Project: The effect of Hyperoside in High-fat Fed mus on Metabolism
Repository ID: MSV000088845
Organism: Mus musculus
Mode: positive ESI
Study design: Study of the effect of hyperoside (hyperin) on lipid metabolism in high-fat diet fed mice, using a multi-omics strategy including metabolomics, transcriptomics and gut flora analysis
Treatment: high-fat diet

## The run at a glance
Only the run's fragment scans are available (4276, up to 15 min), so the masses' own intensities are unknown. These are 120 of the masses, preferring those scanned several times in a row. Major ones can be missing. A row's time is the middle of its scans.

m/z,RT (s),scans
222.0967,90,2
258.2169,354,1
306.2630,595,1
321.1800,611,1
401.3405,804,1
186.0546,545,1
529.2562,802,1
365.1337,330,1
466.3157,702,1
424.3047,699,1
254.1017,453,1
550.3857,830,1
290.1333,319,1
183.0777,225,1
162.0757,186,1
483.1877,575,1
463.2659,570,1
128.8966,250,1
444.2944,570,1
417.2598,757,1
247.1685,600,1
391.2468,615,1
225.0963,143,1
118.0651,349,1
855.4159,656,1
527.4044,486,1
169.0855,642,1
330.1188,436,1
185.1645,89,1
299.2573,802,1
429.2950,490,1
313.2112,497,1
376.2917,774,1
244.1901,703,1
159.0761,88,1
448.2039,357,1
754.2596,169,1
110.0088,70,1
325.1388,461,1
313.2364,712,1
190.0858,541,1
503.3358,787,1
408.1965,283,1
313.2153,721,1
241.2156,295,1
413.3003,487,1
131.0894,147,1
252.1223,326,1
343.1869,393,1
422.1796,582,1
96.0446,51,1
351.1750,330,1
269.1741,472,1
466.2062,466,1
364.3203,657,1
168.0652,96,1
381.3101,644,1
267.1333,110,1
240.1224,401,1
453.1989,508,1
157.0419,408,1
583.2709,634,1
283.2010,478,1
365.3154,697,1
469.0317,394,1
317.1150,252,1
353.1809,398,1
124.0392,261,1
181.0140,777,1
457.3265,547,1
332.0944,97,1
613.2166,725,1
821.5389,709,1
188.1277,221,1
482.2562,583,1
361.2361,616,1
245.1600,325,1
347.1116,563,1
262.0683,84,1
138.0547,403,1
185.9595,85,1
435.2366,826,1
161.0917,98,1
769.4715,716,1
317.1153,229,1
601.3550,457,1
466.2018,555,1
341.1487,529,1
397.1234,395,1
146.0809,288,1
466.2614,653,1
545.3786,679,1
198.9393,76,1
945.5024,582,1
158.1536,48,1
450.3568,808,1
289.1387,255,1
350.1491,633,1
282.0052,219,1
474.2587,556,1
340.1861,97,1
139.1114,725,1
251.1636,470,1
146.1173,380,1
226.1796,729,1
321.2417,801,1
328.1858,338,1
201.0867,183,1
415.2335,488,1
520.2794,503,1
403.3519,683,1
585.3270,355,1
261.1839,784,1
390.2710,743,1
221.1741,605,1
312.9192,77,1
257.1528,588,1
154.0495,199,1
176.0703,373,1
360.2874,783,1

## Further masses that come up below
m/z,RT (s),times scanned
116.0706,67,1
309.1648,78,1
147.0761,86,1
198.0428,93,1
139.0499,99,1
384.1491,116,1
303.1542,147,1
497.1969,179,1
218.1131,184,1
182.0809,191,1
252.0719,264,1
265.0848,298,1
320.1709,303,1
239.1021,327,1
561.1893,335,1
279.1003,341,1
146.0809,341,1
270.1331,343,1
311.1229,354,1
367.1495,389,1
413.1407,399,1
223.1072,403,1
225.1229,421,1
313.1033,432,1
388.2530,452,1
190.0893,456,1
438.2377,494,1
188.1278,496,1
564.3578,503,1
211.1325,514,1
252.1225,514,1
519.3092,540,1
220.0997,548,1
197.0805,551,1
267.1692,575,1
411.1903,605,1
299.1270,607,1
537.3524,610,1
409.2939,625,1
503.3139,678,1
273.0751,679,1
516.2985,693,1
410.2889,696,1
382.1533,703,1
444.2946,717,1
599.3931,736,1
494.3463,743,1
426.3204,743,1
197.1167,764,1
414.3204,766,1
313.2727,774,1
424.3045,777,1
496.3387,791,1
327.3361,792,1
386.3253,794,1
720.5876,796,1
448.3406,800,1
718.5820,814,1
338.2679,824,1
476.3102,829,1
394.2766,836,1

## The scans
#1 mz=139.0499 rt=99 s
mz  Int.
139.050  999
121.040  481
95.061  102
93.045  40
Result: [M+H]+, C6H6N2O2, O=C(O)C=Cc1c[nH]cn1, Urocanic acid [level 2].
Assigned peaks: 93.045 = C5H5N2+ (CH2O2 lost); 95.061 = C5H7N2+ (CO2 lost); 121.040 = C6H5N2O+ (H2O lost); 139.050 = C6H7N2O2+ precursor

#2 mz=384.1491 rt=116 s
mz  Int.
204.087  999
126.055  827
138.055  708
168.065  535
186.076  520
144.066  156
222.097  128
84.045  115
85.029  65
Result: [M+H]+ of C14H25NO11: Gal.beta.1-4GlcNAc, CC(=O)NC1C(O)OC(CO)C(OC2OC(CO)C(O)C(O)C2O)C1O, or an isomer much like it.
Candidates for C14H25NO11 [M+H]+, with the chance of each: Gal.beta.1-4GlcNAc, CC(=O)NC1C(O)OC(CO)C(OC2OC(CO)C(O)C(O)C2O)C1O 0.14; Glycan Lacto-N-biose, CC(=O)NC1C(O)OC(CO)C(O)C1OC1OC(CO)C(O)C(O)C1O 0.14; beta-Galp-(1->6)-GlcNAcp, CC(=O)NC1C(O)OC(COC2OC(CO)C(O)C(O)C2O)C(O)C1O 0.07; beta-GalpNAc-(1->2)-Galp, CC(=O)NC1C(OC2C(O)OC(CO)C(O)C2O)OC(CO)C(O)C1O 0.03; not listed 0.62
Assigned peaks: 84.045 = C4H6NO+; 85.029 = C4H5O2+; 126.055 = C6H8NO2+; 138.055 = C7H8NO2+; 144.066 = C6H10NO3+; 168.065 = C8H10NO3+; 186.076 = C8H12NO4+ (C6H14O7 lost); 204.087 = C8H14NO5+ (C6H12O6 lost); 222.097 = C8H16NO6+ (C6H10O5 lost)

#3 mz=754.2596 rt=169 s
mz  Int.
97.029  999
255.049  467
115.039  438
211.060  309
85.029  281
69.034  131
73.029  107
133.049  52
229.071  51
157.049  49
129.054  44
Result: [M+NH4]+ of C27H44O23; a weak lead is COC1C(C(=O)O)OC(OC2C(OC3COC(OC4COC(O)C(O)C4O)C(O)C3O)OCC(OC3OCC(O)C(O)C3O)C2O)C(O)C1O or something close to it. Likely class: Organooxygen compounds.
Candidates for C27H44O23 [M+NH4]+, with the chance of each: COC1C(C(=O)O)OC(OC2C(OC3COC(OC4COC(O)C(O)C4O)C(O)C3O)OCC(OC3OCC(O)C(O)C3O)C2O)C(O)C1O 0.16; COC1C(C(=O)O)OC(O)C(OC2OCC(OC3OCC(OC4OCC(OC5OCC(O)C(O)C5O)C(O)C4O)C(O)C3O)C(O)C2O)C1O 0.03; COC1C(C(=O)O)OC(OC2C(OC3COC(OC4COC(OC5COC(O)C(O)C5O)C(O)C4O)C(O)C3O)OCC(O)C2O)C(O)C1O 0.03; not listed 0.78
Assigned peaks: 69.034 = C4H5O+; 73.029 = C3H5O2+; 85.029 = C4H5O2+; 97.029 = C5H5O2+; 115.039 = C5H7O3+; 129.054 = C6H9O3+; 133.049 = C5H9O4+; 157.049 = C7H9O4+; 211.060 = C10H11O5+; 229.071 = C10H13O6+; 255.049 = C11H11O7+

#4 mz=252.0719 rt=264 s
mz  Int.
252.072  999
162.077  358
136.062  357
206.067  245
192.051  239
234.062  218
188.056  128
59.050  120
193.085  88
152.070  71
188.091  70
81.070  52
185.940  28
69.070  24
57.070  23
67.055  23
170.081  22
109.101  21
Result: Tentatively 2-(9H-purin-6-ylamino)butanedioic acid, O=C(O)CC(Nc1ncnc2[nH]cnc12)C(=O)O (C9H9N5O4, [M+H]+).
Candidates for C9H9N5O4 [M+H]+, with the chance of each: 2-(9H-purin-6-ylamino)butanedioic acid, O=C(O)CC(Nc1ncnc2[nH]cnc12)C(=O)O 0.53; not listed 0.47
Assigned peaks: 59.050 = C3H7O+ (C6H3N5O3 lost); 67.055 = C5H7+ (C4H3N5O4 lost); 81.070 = C6H9+ (C3HN5O4 lost); 136.062 = C5H6N5+ (C4H4O4 lost); 162.077 = C7H8N5+ (C2H2O4 lost); 188.056 = C8H6N5O+ (CH2O2 + H2O lost); 192.051 = C7H6N5O2+ (C2H4O2 lost); 206.067 = C8H8N5O2+ (CH2O2 lost); 234.062 = C9H8N5O3+ (H2O lost); 252.072 = C9H10N5O4+ precursor

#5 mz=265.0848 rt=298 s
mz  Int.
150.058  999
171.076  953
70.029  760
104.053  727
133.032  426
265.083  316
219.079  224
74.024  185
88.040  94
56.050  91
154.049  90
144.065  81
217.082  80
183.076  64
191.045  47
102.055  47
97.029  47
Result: Likely CSCCC(NC(=O)CC(N)C(=O)O)C(=O)O (C9H16N2O5S, [M+H]+).
Candidates for C9H16N2O5S [M+H]+, with the chance of each: CSCCC(NC(=O)CC(N)C(=O)O)C(=O)O 0.78; not listed 0.22
Assigned peaks: 56.050 = C3H6N+; 70.029 = C3H4NO+ (C6H13NO4S lost); 74.024 = C2H4NO2+ (C7H13NO3S lost); 88.040 = C3H6NO2+ (C6H11NO3S lost); 97.029 = C5H5O2+ (C4H12N2O3S lost); 102.055 = C4H8NO2+ (C5H9NO3S lost); 104.053 = C4H10NS+ (C5H7NO5 lost); 133.032 = C5H9O2S+ from *C(CCSC)C(=O)O; 144.065 = C6H10NO3+ (C3H7NO2S lost); 150.058 = C5H12NO2S+ from *NC(CCSC)C(=O)O; 154.049 = C7H8NO3+; 171.076 = C7H11N2O3+ (C2H6O2S lost); 183.076 = C8H11N2O3+; 217.082 = C8H13N2O5+ (CH4S lost); 219.079 = C8H15N2O3S+ (CH2O2 lost); 265.083 = C9H17N2O5S+ precursor

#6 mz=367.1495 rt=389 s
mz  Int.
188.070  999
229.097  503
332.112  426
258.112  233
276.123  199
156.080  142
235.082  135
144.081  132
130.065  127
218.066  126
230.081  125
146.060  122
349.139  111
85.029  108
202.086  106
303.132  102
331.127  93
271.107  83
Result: [M+H]+ of C17H22N2O7; a weak lead is 1-beta-D-Glucopyranosyl-L-tryptophan, NC(Cc1cn(C2OC(CO)C(O)C(O)C2O)c2ccccc12)C(=O)O or something close to it.
Candidates for C17H22N2O7 [M+H]+, with the chance of each: 1-beta-D-Glucopyranosyl-L-tryptophan, NC(Cc1cn(C2OC(CO)C(O)C(O)C2O)c2ccccc12)C(=O)O 0.33; Tryptophan 2-C-mannoside, NC(Cc1c(C2OC(CO)C(O)C(O)C2O)[nH]c2ccccc12)C(=O)O 0.05; not listed 0.62
Assigned peaks: 85.029 = C4H5O2+; 130.065 = C9H8N+; 144.081 = C10H10N+; 146.060 = C9H8NO+; 156.080 = C11H10N+; 188.070 = C11H10NO2+ (C6H13NO5 lost); 202.086 = C12H12NO2+ (C5H11NO5 lost); 218.066 = C8H12NO6+ (C9H11NO lost); 229.097 = C13H13N2O2+ (C4H10O5 lost); 230.081 = C13H12NO3+ (C4H11NO4 lost); 235.082 = C9H15O7+ (C8H8N2 lost); 258.112 = C15H16NO3+ (C2H7NO4 lost); 271.107 = C15H15N2O3+; 276.123 = C15H18NO4+ (C2H5NO3 lost); 303.132 = C13H21NO7+•; 332.112 = C17H18NO6+ (H2O + NH3 lost); 349.139 = C17H21N2O6+ (H2O lost)

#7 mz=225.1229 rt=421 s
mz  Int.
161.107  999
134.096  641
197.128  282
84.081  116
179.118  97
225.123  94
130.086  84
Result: Tentatively 2-amino-6-(2-formylpyrrol-1-yl)hexanoic acid, NC(CCCCn1cccc1C=O)C(=O)O (C11H16N2O3, [M+H]+).
Candidates for C11H16N2O3 [M+H]+, with the chance of each: 2-amino-6-(2-formylpyrrol-1-yl)hexanoic acid, NC(CCCCn1cccc1C=O)C(=O)O 0.53; not listed 0.47
Assigned peaks: 84.081 = C5H10N+ (C6H7NO3 lost); 130.086 = C6H12NO2+ (C5H5NO lost); 134.096 = C9H12N+ (C2H5NO3 lost); 161.107 = C10H13N2+ (CH2O2 + H2O lost); 179.118 = C10H15N2O+ (CH2O2 lost); 197.128 = C10H17N2O2+ (CO lost); 225.123 = C11H17N2O3+ precursor

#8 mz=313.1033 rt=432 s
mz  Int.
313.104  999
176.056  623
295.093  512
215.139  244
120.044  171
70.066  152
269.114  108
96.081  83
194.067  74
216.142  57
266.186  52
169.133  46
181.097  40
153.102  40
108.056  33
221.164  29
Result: [M+H]+ of C14H12N6O3: Pteroic acid, Nc1nc(O)c2nc(CNc3ccc(C(=O)O)cc3)cnc2n1.
Candidates for C14H12N6O3 [M+H]+, with the chance of each: Pteroic acid, Nc1nc(O)c2nc(CNc3ccc(C(=O)O)cc3)cnc2n1 0.91; not listed 0.09
Assigned peaks: 70.066 = C4H8N+; 108.056 = C5H6N3+; 120.044 = C7H6NO+ (C7H7N5O2 lost); 176.056 = C7H6N5O+ from *Cc1cnc2nc(N)nc(O)c2n1; 194.067 = C7H8N5O2+ (C7H5NO lost); 269.114 = C13H13N6O+ (CO2 lost); 295.093 = C14H11N6O2+ (H2O lost); 313.104 = C14H13N6O3+ precursor

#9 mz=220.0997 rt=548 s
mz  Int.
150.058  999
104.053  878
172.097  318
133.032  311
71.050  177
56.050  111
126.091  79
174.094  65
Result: [M+H]+, C9H17NO3S, CCCC(=O)NC(CCSC)C(=O)O, Met-C4:0 [level 2].
Assigned peaks: 56.050 = C3H6N+ (C6H12O3S lost); 71.050 = C4H7O+ from *C(=O)CCC; 104.053 = C4H10NS+ (C5H8O3 lost); 126.091 = C7H12NO+ (C2H6O2S lost); 133.032 = C5H9O2S+ from *C(CCSC)C(=O)O; 150.058 = C5H12NO2S+ from *NC(CCSC)C(=O)O; 172.097 = C8H14NO3+ (CH4S lost); 174.094 = C8H16NOS+ (CH2O2 lost)

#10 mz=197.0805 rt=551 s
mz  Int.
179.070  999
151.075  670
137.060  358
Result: Tentatively Xanthoxylin, COc1cc(O)c(C(C)=O)c(OC)c1 (C10H12O4, [M+H]+).
Candidates for C10H12O4 [M+H]+, with the chance of each: Xanthoxylin, COc1cc(O)c(C(C)=O)c(OC)c1 0.64; Ebracteolata cpd B, COc1cc(O)c(C)c(O)c1C(C)=O 0.05; COc1cc(O)c(C(C)=O)c(O)c1C 0.05; 2',6'-Dimethoxy-4'-hydroxyacetophenone, COc1cc(O)cc(OC)c1C(C)=O 0.03; not listed 0.23
Assigned peaks: 137.060 = C8H9O2+ (C2H4O2 lost); 151.075 = C9H11O2+ (CH2O2 lost); 179.070 = C10H11O3+ (H2O lost)

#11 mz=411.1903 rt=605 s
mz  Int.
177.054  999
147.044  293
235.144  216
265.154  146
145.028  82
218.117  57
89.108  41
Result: Likely COc1cc(C=CC(=O)NCCCCNC(=O)C=Cc2ccc(O)cc2)ccc1O (C23H26N2O5, [M+H]+).
Candidates for C23H26N2O5 [M+H]+, with the chance of each: COc1cc(C=CC(=O)NCCCCNC(=O)C=Cc2ccc(O)cc2)ccc1O 0.72; Coumaroyl feruloylputrescine, COc1cc(C=CC(=O)N(CCCCN)C(=O)C=Cc2ccc(O)cc2)ccc1O 0.04; not listed 0.24
Assigned peaks: 89.108 = C4H13N2+; 145.028 = C9H5O2+; 147.044 = C9H7O2+ coumaroyl acylium; 177.054 = C10H9O3+ feruloyl acylium; 218.117 = C13H16NO2+ from *CCCCNC(=O)C=Cc1ccc(O)cc1; 235.144 = C13H19N2O2+ from *NCCCCNC(=O)C=Cc1ccc(O)cc1; 265.154 = C14H21N2O3+ (C9H6O2 lost)

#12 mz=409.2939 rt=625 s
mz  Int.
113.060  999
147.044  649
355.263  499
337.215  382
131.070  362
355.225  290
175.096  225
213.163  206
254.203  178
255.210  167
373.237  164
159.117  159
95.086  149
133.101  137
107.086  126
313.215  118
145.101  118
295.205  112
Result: Likely avicholic acid, CC(CCC(=O)O)C1C(O)CC2C3C(O)CC4CC(O)CCC4(C)C3CCC21C or a close isomer (C24H40O5, [M+H]+). Likely class: Steroids and steroid derivatives.
Assigned peaks: 95.086 = C7H11+; 107.086 = C8H11+; 113.060 = C6H9O2+; 131.070 = C6H11O3+; 133.101 = C10H13+; 145.101 = C11H13+; 147.044 = C9H7O2+; 159.117 = C12H15+; 175.096 = C8H15O4+; 213.163 = C16H21+; 295.205 = C21H27O+; 313.215 = C21H29O2+; 355.263 = C24H35O2+ (3 H2O lost)

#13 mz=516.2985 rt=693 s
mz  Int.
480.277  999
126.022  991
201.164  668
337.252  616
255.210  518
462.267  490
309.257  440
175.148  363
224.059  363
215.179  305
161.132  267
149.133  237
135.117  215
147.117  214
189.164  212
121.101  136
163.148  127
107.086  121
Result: Tentatively CC(CC(O)C(=O)NCCS(=O)(=O)O)C1CCC2C3C(O)CC4CC(O)CCC4(C)C3CCC12C (C26H45NO7S, [M+H]+). Likely class: Steroids and steroid derivatives.
Candidates for C26H45NO7S [M+H]+, with the chance of each: CC(CC(O)C(=O)NCCS(=O)(=O)O)C1CCC2C3C(O)CC4CC(O)CCC4(C)C3CCC12C 0.53; not listed 0.47
Assigned peaks: 107.086 = C8H11+; 121.101 = C9H13+; 126.022 = C2H8NO3S+; 135.117 = C10H15+; 147.117 = C11H15+; 149.133 = C11H17+; 161.132 = C12H17+; 163.148 = C12H19+; 175.148 = C13H19+; 189.164 = C14H21+; 201.164 = C15H21+; 215.179 = C16H23+; 224.059 = C7H14NO5S+; 255.210 = C19H27+; 309.257 = C23H33+; 337.252 = C24H33O+; 462.267 = C26H40NO4S+ (3 H2O lost); 480.277 = C26H42NO5S+ (2 H2O lost)

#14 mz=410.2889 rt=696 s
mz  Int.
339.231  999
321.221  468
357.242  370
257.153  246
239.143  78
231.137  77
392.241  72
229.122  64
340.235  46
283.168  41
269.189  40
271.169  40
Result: [M+NH4]+ of C23H36O5; a weak lead is CC(CC(=O)O)C1CCC2C3C(=O)CC4CC(O)CCC4(C)C3CC(O)C12C or something close to it.
Candidates for C23H36O5 [M+NH4]+, with the chance of each: CC(CC(=O)O)C1CCC2C3C(=O)CC4CC(O)CCC4(C)C3CC(O)C12C 0.29; CC12CCC(O)CC1CC(=O)C1C2CC(O)C2(C)C(CCCC(=O)O)CCC12 0.05; CC(CCC(=O)O)C1CCC2C3C(O)CC4CC(O)CCC4(C)C3CC3OC312 0.04; not listed 0.62
Assigned peaks: 321.221 = C23H29O+; 339.231 = C23H31O2+; 357.242 = C23H33O3+ (2 H2O + NH3 lost)

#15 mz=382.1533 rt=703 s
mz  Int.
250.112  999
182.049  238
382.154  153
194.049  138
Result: Likely CSc1nc(NCC=C(C)C)c2ncn(C3OC(CO)C(O)C3O)c2n1 (C16H23N5O4S, [M+H]+). Likely class: Purine nucleosides.
Candidates for C16H23N5O4S [M+H]+, with the chance of each: CSc1nc(NCC=C(C)C)c2ncn(C3OC(CO)C(O)C3O)c2n1 0.74; not listed 0.26
Assigned peaks: 182.049 = C6H8N5S+; 194.049 = C7H8N5S+ (C9H16O4 lost); 250.112 = C11H16N5S+ from *n1cnc2c(NCC=C(C)C)nc(SC)nc21; 382.154 = C16H24N5O4S+ precursor

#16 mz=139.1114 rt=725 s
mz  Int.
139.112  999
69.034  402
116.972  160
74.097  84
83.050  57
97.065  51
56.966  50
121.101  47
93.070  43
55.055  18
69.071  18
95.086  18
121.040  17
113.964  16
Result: Likely Isophorone, CC1=CC(=O)CC(C)(C)C1 (C9H14O, [M+H]+).
Candidates for C9H14O [M+H]+, with the chance of each: Isophorone, CC1=CC(=O)CC(C)(C)C1 0.71; 3,4,5-trimethylcyclohex-2-en-1-one, CC1=CC(=O)CC(C)C1C 0.06; 4-ethyl-3,4-dimethylcyclopent-2-en-1-one, CCC1(C)CC(=O)C=C1C 0.06; 3,6-dimethylcyclohept-2-en-1-one, CC1=CC(=O)CC(C)CC1 0.04; not listed 0.13
Assigned peaks: 55.055 = C4H7+ (C5H8O lost); 69.034 = C4H5O+ (C5H10 lost); 69.071 = C5H9+ (C4H6O lost); 83.050 = C5H7O+ (C4H8 lost); 93.070 = C7H9+ (C2H6O lost); 95.086 = C7H11+ (C2H4O lost); 97.065 = C6H9O+ (C3H6 lost); 121.101 = C9H13+ (H2O lost); 139.112 = C9H15O+ precursor

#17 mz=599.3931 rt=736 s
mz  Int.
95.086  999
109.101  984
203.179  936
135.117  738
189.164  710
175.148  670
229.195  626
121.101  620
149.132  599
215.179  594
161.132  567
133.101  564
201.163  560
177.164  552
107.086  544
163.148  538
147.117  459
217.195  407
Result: [M+H-2H2O]+ of C36H58O9; a weak lead is soyasapogenol B 3-O-beta-glucuronide, CC1(C)CC(O)C2(C)CCC3(C)C(=CCC4C5(C)CCC(OC6OC(C(=O)O)C(O)C(O)C6O)C(C)(CO)C5CCC43C)C2C1 or something close to it.
Candidates for C36H58O9 [M+H-2H2O]+, with the chance of each: soyasapogenol B 3-O-beta-glucuronide, CC1(C)CC(O)C2(C)CCC3(C)C(=CCC4C5(C)CCC(OC6OC(C(=O)O)C(O)C(O)C6O)C(C)(CO)C5CCC43C)C2C1 0.24; not listed 0.76
Assigned peaks: 95.086 = C7H11+; 107.086 = C8H11+; 109.101 = C8H13+; 121.101 = C9H13+; 133.101 = C10H13+; 135.117 = C10H15+; 147.117 = C11H15+; 149.132 = C11H17+; 161.132 = C12H17+; 163.148 = C12H19+; 175.148 = C13H19+; 177.164 = C13H21+; 189.164 = C14H21+; 201.163 = C15H21+; 203.179 = C15H23+; 215.179 = C16H23+; 217.195 = C16H25+; 229.195 = C17H25+

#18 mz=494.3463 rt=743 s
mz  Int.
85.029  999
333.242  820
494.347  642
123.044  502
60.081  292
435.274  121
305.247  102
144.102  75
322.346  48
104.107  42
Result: CAR 21:4;O2, C28H47NO6, [M+H]+; acylcarnitine by its class-specific fragments.
Assigned peaks: 60.081 = C3H10N+; 85.029 = C4H5O2+; 104.107 = C5H14NO+; 123.044 = C7H7O2+; 144.102 = C7H14NO2+; 305.247 = C20H33O2+ (C8H15NO4 lost); 322.346 = C22H44N+ (C6H4O6 lost); 333.242 = C21H33O3+ (C7H15NO3 lost); 435.274 = C25H39O6+ (C3H9N lost); 494.347 = C28H48NO6+ precursor

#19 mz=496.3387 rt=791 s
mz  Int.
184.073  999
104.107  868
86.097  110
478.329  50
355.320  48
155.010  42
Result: Lipid: LPC 16:0 (C24H50NO7P, [M+H]+).
Assigned peaks: 86.097 = C5H12N+; 104.107 = C5H14NO+; 155.010 = C3H8O5P+; 184.073 = C5H15NO4P+; 355.320 = C22H43O3+ (C2H8NO4P lost); 478.329 = C24H49NO6P+ (H2O lost)

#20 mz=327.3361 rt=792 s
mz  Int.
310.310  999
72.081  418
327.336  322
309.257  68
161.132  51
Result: [M+H]+, C20H42N2O, CCCCCCCCCCCCCCCC(=O)NCCCCN, palmitoylputrescine [level 2] The spectrum does not place double bonds or branches.
Assigned peaks: 72.081 = C4H10N+; 310.310 = C20H40NO+ (NH3 lost); 327.336 = C20H43N2O+ precursor

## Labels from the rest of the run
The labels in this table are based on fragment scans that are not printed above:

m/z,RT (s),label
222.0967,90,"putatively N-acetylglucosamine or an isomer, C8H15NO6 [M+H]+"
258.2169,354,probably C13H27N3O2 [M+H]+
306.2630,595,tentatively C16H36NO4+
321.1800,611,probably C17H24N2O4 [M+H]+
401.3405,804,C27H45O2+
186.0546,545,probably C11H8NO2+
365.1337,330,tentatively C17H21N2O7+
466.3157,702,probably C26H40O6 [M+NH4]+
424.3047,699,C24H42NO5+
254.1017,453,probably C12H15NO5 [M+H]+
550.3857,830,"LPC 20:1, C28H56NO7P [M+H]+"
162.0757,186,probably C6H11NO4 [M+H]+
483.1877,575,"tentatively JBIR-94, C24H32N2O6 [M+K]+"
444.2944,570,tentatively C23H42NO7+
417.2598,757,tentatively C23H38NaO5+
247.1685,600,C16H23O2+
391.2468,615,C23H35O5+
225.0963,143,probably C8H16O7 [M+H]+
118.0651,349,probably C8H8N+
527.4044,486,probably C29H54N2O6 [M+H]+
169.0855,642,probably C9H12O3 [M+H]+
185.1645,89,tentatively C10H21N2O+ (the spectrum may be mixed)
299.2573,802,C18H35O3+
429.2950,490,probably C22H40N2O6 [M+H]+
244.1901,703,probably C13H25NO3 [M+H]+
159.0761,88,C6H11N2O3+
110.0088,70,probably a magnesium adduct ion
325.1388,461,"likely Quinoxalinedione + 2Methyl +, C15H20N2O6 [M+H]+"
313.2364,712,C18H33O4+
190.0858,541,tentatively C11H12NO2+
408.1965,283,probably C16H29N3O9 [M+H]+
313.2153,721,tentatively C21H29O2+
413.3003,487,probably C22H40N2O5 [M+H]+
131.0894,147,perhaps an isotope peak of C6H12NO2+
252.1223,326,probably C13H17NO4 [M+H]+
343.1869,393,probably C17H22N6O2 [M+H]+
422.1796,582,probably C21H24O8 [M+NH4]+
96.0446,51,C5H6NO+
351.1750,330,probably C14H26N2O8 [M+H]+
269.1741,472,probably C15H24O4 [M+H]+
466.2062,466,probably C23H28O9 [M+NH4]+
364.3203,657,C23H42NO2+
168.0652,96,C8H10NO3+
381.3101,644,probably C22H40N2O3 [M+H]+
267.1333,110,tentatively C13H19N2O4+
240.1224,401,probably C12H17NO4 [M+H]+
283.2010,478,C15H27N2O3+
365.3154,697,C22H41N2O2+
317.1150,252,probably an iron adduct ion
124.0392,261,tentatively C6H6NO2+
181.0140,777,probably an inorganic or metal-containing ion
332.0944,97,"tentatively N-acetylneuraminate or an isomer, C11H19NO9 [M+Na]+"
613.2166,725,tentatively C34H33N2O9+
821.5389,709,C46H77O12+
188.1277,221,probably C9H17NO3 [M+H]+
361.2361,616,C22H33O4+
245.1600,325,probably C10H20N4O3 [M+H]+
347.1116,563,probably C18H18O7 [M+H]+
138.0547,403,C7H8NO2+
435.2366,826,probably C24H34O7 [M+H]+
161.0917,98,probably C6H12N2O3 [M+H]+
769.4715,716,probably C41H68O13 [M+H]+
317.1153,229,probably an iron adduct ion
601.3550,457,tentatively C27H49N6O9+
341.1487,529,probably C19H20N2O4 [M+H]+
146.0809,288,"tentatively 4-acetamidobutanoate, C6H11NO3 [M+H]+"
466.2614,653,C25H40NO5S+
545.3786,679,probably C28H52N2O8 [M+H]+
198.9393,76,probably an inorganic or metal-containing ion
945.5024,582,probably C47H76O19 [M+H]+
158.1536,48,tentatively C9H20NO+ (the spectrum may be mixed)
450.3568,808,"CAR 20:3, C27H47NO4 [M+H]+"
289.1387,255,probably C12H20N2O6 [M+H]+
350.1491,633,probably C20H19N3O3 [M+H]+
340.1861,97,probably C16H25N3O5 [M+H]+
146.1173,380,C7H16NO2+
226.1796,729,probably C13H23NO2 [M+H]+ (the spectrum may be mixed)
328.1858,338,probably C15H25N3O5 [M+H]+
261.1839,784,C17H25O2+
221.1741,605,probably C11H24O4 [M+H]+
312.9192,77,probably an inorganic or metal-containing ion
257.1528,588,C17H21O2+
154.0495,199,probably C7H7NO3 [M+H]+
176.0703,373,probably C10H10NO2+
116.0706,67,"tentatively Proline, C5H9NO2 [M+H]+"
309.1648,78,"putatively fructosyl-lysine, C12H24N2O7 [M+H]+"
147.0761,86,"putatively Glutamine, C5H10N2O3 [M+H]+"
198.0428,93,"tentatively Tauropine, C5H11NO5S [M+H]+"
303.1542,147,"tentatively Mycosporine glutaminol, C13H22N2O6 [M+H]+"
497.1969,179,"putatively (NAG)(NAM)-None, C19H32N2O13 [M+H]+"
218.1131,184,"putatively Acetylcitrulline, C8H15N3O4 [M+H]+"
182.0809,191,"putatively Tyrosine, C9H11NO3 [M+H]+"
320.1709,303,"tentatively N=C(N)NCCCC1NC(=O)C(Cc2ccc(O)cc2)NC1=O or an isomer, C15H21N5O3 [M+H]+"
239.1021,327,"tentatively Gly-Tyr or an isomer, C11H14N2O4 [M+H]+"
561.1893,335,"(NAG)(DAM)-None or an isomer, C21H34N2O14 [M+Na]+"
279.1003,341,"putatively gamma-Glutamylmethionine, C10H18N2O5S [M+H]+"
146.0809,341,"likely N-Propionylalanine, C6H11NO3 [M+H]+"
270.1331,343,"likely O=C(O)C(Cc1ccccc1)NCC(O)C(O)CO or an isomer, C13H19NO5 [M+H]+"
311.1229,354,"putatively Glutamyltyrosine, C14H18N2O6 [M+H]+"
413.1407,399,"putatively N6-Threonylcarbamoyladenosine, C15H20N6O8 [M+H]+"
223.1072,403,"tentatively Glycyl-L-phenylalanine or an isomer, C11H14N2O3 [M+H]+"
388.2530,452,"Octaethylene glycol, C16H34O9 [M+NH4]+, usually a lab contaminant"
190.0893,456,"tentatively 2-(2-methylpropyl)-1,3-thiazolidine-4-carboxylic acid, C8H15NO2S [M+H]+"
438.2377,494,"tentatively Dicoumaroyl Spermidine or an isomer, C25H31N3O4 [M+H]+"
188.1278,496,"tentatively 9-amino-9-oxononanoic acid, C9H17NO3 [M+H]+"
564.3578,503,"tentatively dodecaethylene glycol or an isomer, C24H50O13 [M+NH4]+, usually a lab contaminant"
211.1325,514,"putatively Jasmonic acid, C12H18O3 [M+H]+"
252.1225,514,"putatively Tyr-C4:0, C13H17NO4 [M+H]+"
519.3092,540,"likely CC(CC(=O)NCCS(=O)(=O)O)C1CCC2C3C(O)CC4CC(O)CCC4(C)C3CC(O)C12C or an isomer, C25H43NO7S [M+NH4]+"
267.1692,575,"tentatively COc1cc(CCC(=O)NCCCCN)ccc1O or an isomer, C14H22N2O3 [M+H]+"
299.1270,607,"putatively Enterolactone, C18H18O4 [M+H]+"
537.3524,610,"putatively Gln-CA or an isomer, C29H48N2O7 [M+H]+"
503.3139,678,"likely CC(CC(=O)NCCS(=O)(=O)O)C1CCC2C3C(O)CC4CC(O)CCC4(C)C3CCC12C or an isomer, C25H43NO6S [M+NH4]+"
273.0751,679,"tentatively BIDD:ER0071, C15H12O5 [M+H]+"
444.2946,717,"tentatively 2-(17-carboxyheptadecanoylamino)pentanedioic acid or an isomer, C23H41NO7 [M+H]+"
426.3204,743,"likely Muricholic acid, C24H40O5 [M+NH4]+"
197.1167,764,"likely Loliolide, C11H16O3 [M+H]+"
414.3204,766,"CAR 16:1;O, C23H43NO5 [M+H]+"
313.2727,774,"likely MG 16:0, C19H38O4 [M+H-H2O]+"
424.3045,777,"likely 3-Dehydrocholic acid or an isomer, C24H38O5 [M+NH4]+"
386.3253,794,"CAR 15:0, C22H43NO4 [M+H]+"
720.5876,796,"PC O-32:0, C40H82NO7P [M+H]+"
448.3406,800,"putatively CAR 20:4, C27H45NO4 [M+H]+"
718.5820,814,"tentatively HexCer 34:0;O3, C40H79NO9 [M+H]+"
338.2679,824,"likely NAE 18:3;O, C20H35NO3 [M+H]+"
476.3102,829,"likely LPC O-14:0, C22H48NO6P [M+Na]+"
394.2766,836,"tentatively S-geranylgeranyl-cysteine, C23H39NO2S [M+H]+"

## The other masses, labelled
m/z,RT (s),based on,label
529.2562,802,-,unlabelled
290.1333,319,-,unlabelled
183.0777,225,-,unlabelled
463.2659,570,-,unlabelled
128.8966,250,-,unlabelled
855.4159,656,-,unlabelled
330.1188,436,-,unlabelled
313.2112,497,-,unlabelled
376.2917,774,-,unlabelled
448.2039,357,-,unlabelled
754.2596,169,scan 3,"tentatively COC1C(C(=O)O)OC(OC2C(OC3COC(OC4COC(O)C(O)C4O)C(O)C3O)OCC(OC3OCC(O)C(O)C3O)C2O)C(O)C1O or an isomer, C27H44O23 [M+NH4]+"
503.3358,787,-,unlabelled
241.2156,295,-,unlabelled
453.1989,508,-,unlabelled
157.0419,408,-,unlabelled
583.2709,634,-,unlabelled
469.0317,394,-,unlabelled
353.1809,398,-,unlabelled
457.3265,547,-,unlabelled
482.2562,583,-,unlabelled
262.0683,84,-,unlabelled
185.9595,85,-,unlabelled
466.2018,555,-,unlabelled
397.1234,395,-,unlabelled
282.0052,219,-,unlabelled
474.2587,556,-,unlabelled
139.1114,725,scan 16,"likely Isophorone, C9H14O [M+H]+"
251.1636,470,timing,probably [M+H-H2O]+ of the molecule that gives 269.1741 (C15H24O4)
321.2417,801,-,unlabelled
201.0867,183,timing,probably [M+H-NH3]+ of the molecule that gives 218.1131 (putatively Acetylcitrulline)
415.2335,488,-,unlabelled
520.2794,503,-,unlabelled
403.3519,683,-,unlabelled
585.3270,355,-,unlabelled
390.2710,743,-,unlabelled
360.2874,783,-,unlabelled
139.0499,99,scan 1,"putatively Urocanic acid, C6H6N2O2 [M+H]+"
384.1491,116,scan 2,"Gal.beta.1-4GlcNAc or an isomer, C14H25NO11 [M+H]+"
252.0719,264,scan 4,"tentatively 2-(9H-purin-6-ylamino)butanedioic acid, C9H9N5O4 [M+H]+"
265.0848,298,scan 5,"likely CSCCC(NC(=O)CC(N)C(=O)O)C(=O)O, C9H16N2O5S [M+H]+"
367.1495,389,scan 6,"tentatively 1-beta-D-Glucopyranosyl-L-tryptophan or an isomer, C17H22N2O7 [M+H]+"
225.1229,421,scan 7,"tentatively 2-amino-6-(2-formylpyrrol-1-yl)hexanoic acid, C11H16N2O3 [M+H]+"
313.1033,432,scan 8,"Pteroic acid, C14H12N6O3 [M+H]+"
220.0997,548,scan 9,"putatively Met-C4:0, C9H17NO3S [M+H]+"
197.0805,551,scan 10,"tentatively Xanthoxylin, C10H12O4 [M+H]+"
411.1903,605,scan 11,"likely COc1cc(C=CC(=O)NCCCCNC(=O)C=Cc2ccc(O)cc2)ccc1O, C23H26N2O5 [M+H]+"
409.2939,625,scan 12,"likely avicholic acid or an isomer, C24H40O5 [M+H]+"
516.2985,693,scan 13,"tentatively CC(CC(O)C(=O)NCCS(=O)(=O)O)C1CCC2C3C(O)CC4CC(O)CCC4(C)C3CCC12C, C26H45NO7S [M+H]+"
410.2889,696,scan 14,"tentatively CC(CC(=O)O)C1CCC2C3C(=O)CC4CC(O)CCC4(C)C3CC(O)C12C or an isomer, C23H36O5 [M+NH4]+"
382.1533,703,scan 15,"likely CSc1nc(NCC=C(C)C)c2ncn(C3OC(CO)C(O)C3O)c2n1, C16H23N5O4S [M+H]+"
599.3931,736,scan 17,"tentatively soyasapogenol B 3-O-beta-glucuronide or an isomer, C36H58O9 [M+H-2H2O]+"
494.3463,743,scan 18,"CAR 21:4;O2, C28H47NO6 [M+H]+"
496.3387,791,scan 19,"LPC 16:0, C24H50NO7P [M+H]+"
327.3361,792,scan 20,"putatively palmitoylputrescine or an isomer, C20H42N2O [M+H]+"

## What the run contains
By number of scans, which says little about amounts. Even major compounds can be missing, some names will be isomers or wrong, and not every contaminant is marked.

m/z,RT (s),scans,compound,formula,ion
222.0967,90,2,putatively N-acetylglucosamine or an isomer,C8H15NO6,[M+H]+
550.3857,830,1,LPC 20:1,C28H56NO7P,[M+H]+
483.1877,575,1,tentatively JBIR-94,C24H32N2O6,[M+K]+
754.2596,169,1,tentatively COC1C(C(=O)O)OC(OC2C(OC3COC(OC4COC(O)C(O)C4O)C(O)C3O)OCC(OC3OCC(O)C(O)C3O)C2O)C(O)C1O or an isomer,C27H44O23,[M+NH4]+
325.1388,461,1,likely Quinoxalinedione + 2Methyl +,C15H20N2O6,[M+H]+
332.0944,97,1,tentatively N-acetylneuraminate or an isomer,C11H19NO9,[M+Na]+
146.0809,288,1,tentatively 4-acetamidobutanoate,C6H11NO3,[M+H]+
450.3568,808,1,CAR 20:3,C27H47NO4,[M+H]+
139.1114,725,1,likely Isophorone,C9H14O,[M+H]+
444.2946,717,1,tentatively 2-(17-carboxyheptadecanoylamino)pentanedioic acid or an isomer,C23H41NO7,[M+H]+
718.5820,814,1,tentatively HexCer 34:0;O3,C40H79NO9,[M+H]+
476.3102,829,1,likely LPC O-14:0,C22H48NO6P,[M+Na]+
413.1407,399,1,putatively N6-Threonylcarbamoyladenosine,C15H20N6O8,[M+H]+
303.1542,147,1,tentatively Mycosporine glutaminol,C13H22N2O6,[M+H]+
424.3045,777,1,likely 3-Dehydrocholic acid or an isomer,C24H38O5,[M+NH4]+
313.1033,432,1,Pteroic acid,C14H12N6O3,[M+H]+
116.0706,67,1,tentatively Proline,C5H9NO2,[M+H]+
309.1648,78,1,putatively fructosyl-lysine,C12H24N2O7,[M+H]+
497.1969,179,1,putatively (NAG)(NAM)-None,C19H32N2O13,[M+H]+
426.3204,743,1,likely Muricholic acid,C24H40O5,[M+NH4]+
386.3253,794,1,CAR 15:0,C22H43NO4,[M+H]+
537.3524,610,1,putatively Gln-CA or an isomer,C29H48N2O7,[M+H]+
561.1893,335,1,(NAG)(DAM)-None or an isomer,C21H34N2O14,[M+Na]+
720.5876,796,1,PC O-32:0,C40H82NO7P,[M+H]+
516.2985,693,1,tentatively CC(CC(O)C(=O)NCCS(=O)(=O)O)C1CCC2C3C(O)CC4CC(O)CCC4(C)C3CCC12C,C26H45NO7S,[M+H]+
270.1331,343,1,likely O=C(O)C(Cc1ccccc1)NCC(O)C(O)CO or an isomer,C13H19NO5,[M+H]+
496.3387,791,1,LPC 16:0,C24H50NO7P,[M+H]+
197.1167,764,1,likely Loliolide,C11H16O3,[M+H]+
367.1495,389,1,tentatively 1-beta-D-Glucopyranosyl-L-tryptophan or an isomer,C17H22N2O7,[M+H]+
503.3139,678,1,likely CC(CC(=O)NCCS(=O)(=O)O)C1CCC2C3C(O)CC4CC(O)CCC4(C)C3CCC12C or an isomer,C25H43NO6S,[M+NH4]+
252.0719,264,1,tentatively 2-(9H-purin-6-ylamino)butanedioic acid,C9H9N5O4,[M+H]+
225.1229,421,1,tentatively 2-amino-6-(2-formylpyrrol-1-yl)hexanoic acid,C11H16N2O3,[M+H]+
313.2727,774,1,likely MG 16:0,C19H38O4,[M+H-H2O]+
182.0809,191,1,putatively Tyrosine,C9H11NO3,[M+H]+
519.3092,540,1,likely CC(CC(=O)NCCS(=O)(=O)O)C1CCC2C3C(O)CC4CC(O)CCC4(C)C3CC(O)C12C or an isomer,C25H43NO7S,[M+NH4]+
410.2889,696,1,tentatively CC(CC(=O)O)C1CCC2C3C(=O)CC4CC(O)CCC4(C)C3CC(O)C12C or an isomer,C23H36O5,[M+NH4]+
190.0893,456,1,"tentatively 2-(2-methylpropyl)-1,3-thiazolidine-4-carboxylic acid",C8H15NO2S,[M+H]+
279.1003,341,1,putatively gamma-Glutamylmethionine,C10H18N2O5S,[M+H]+
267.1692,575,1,tentatively COc1cc(CCC(=O)NCCCCN)ccc1O or an isomer,C14H22N2O3,[M+H]+
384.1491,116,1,Gal.beta.1-4GlcNAc or an isomer,C14H25NO11,[M+H]+
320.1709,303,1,tentatively N=C(N)NCCCC1NC(=O)C(Cc2ccc(O)cc2)NC1=O or an isomer,C15H21N5O3,[M+H]+
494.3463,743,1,CAR 21:4;O2,C28H47NO6,[M+H]+
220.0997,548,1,putatively Met-C4:0,C9H17NO3S,[M+H]+
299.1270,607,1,putatively Enterolactone,C18H18O4,[M+H]+
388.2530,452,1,"Octaethylene glycol, usually a lab contaminant",C16H34O9,[M+NH4]+
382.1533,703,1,likely CSc1nc(NCC=C(C)C)c2ncn(C3OC(CO)C(O)C3O)c2n1,C16H23N5O4S,[M+H]+
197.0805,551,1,tentatively Xanthoxylin,C10H12O4,[M+H]+
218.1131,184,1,putatively Acetylcitrulline,C8H15N3O4,[M+H]+
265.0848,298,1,likely CSCCC(NC(=O)CC(N)C(=O)O)C(=O)O,C9H16N2O5S,[M+H]+
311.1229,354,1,putatively Glutamyltyrosine,C14H18N2O6,[M+H]+
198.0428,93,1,tentatively Tauropine,C5H11NO5S,[M+H]+
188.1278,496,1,tentatively 9-amino-9-oxononanoic acid,C9H17NO3,[M+H]+
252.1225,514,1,putatively Tyr-C4:0,C13H17NO4,[M+H]+
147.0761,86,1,putatively Glutamine,C5H10N2O3,[M+H]+
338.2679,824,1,likely NAE 18:3;O,C20H35NO3,[M+H]+
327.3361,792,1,putatively palmitoylputrescine or an isomer,C20H42N2O,[M+H]+
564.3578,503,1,"tentatively dodecaethylene glycol or an isomer, usually a lab contaminant",C24H50O13,[M+NH4]+
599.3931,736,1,tentatively soyasapogenol B 3-O-beta-glucuronide or an isomer,C36H58O9,[M+H-2H2O]+
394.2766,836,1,tentatively S-geranylgeranyl-cysteine,C23H39NO2S,[M+H]+
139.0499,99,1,putatively Urocanic acid,C6H6N2O2,[M+H]+
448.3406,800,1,putatively CAR 20:4,C27H45NO4,[M+H]+
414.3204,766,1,CAR 16:1;O,C23H43NO5,[M+H]+
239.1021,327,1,tentatively Gly-Tyr or an isomer,C11H14N2O4,[M+H]+
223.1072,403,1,tentatively Glycyl-L-phenylalanine or an isomer,C11H14N2O3,[M+H]+
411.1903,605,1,likely COc1cc(C=CC(=O)NCCCCNC(=O)C=Cc2ccc(O)cc2)ccc1O,C23H26N2O5,[M+H]+
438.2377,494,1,tentatively Dicoumaroyl Spermidine or an isomer,C25H31N3O4,[M+H]+
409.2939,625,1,likely avicholic acid or an isomer,C24H40O5,[M+H]+
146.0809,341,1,likely N-Propionylalanine,C6H11NO3,[M+H]+
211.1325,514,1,putatively Jasmonic acid,C12H18O3,[M+H]+
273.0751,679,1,tentatively BIDD:ER0071,C15H12O5,[M+H]+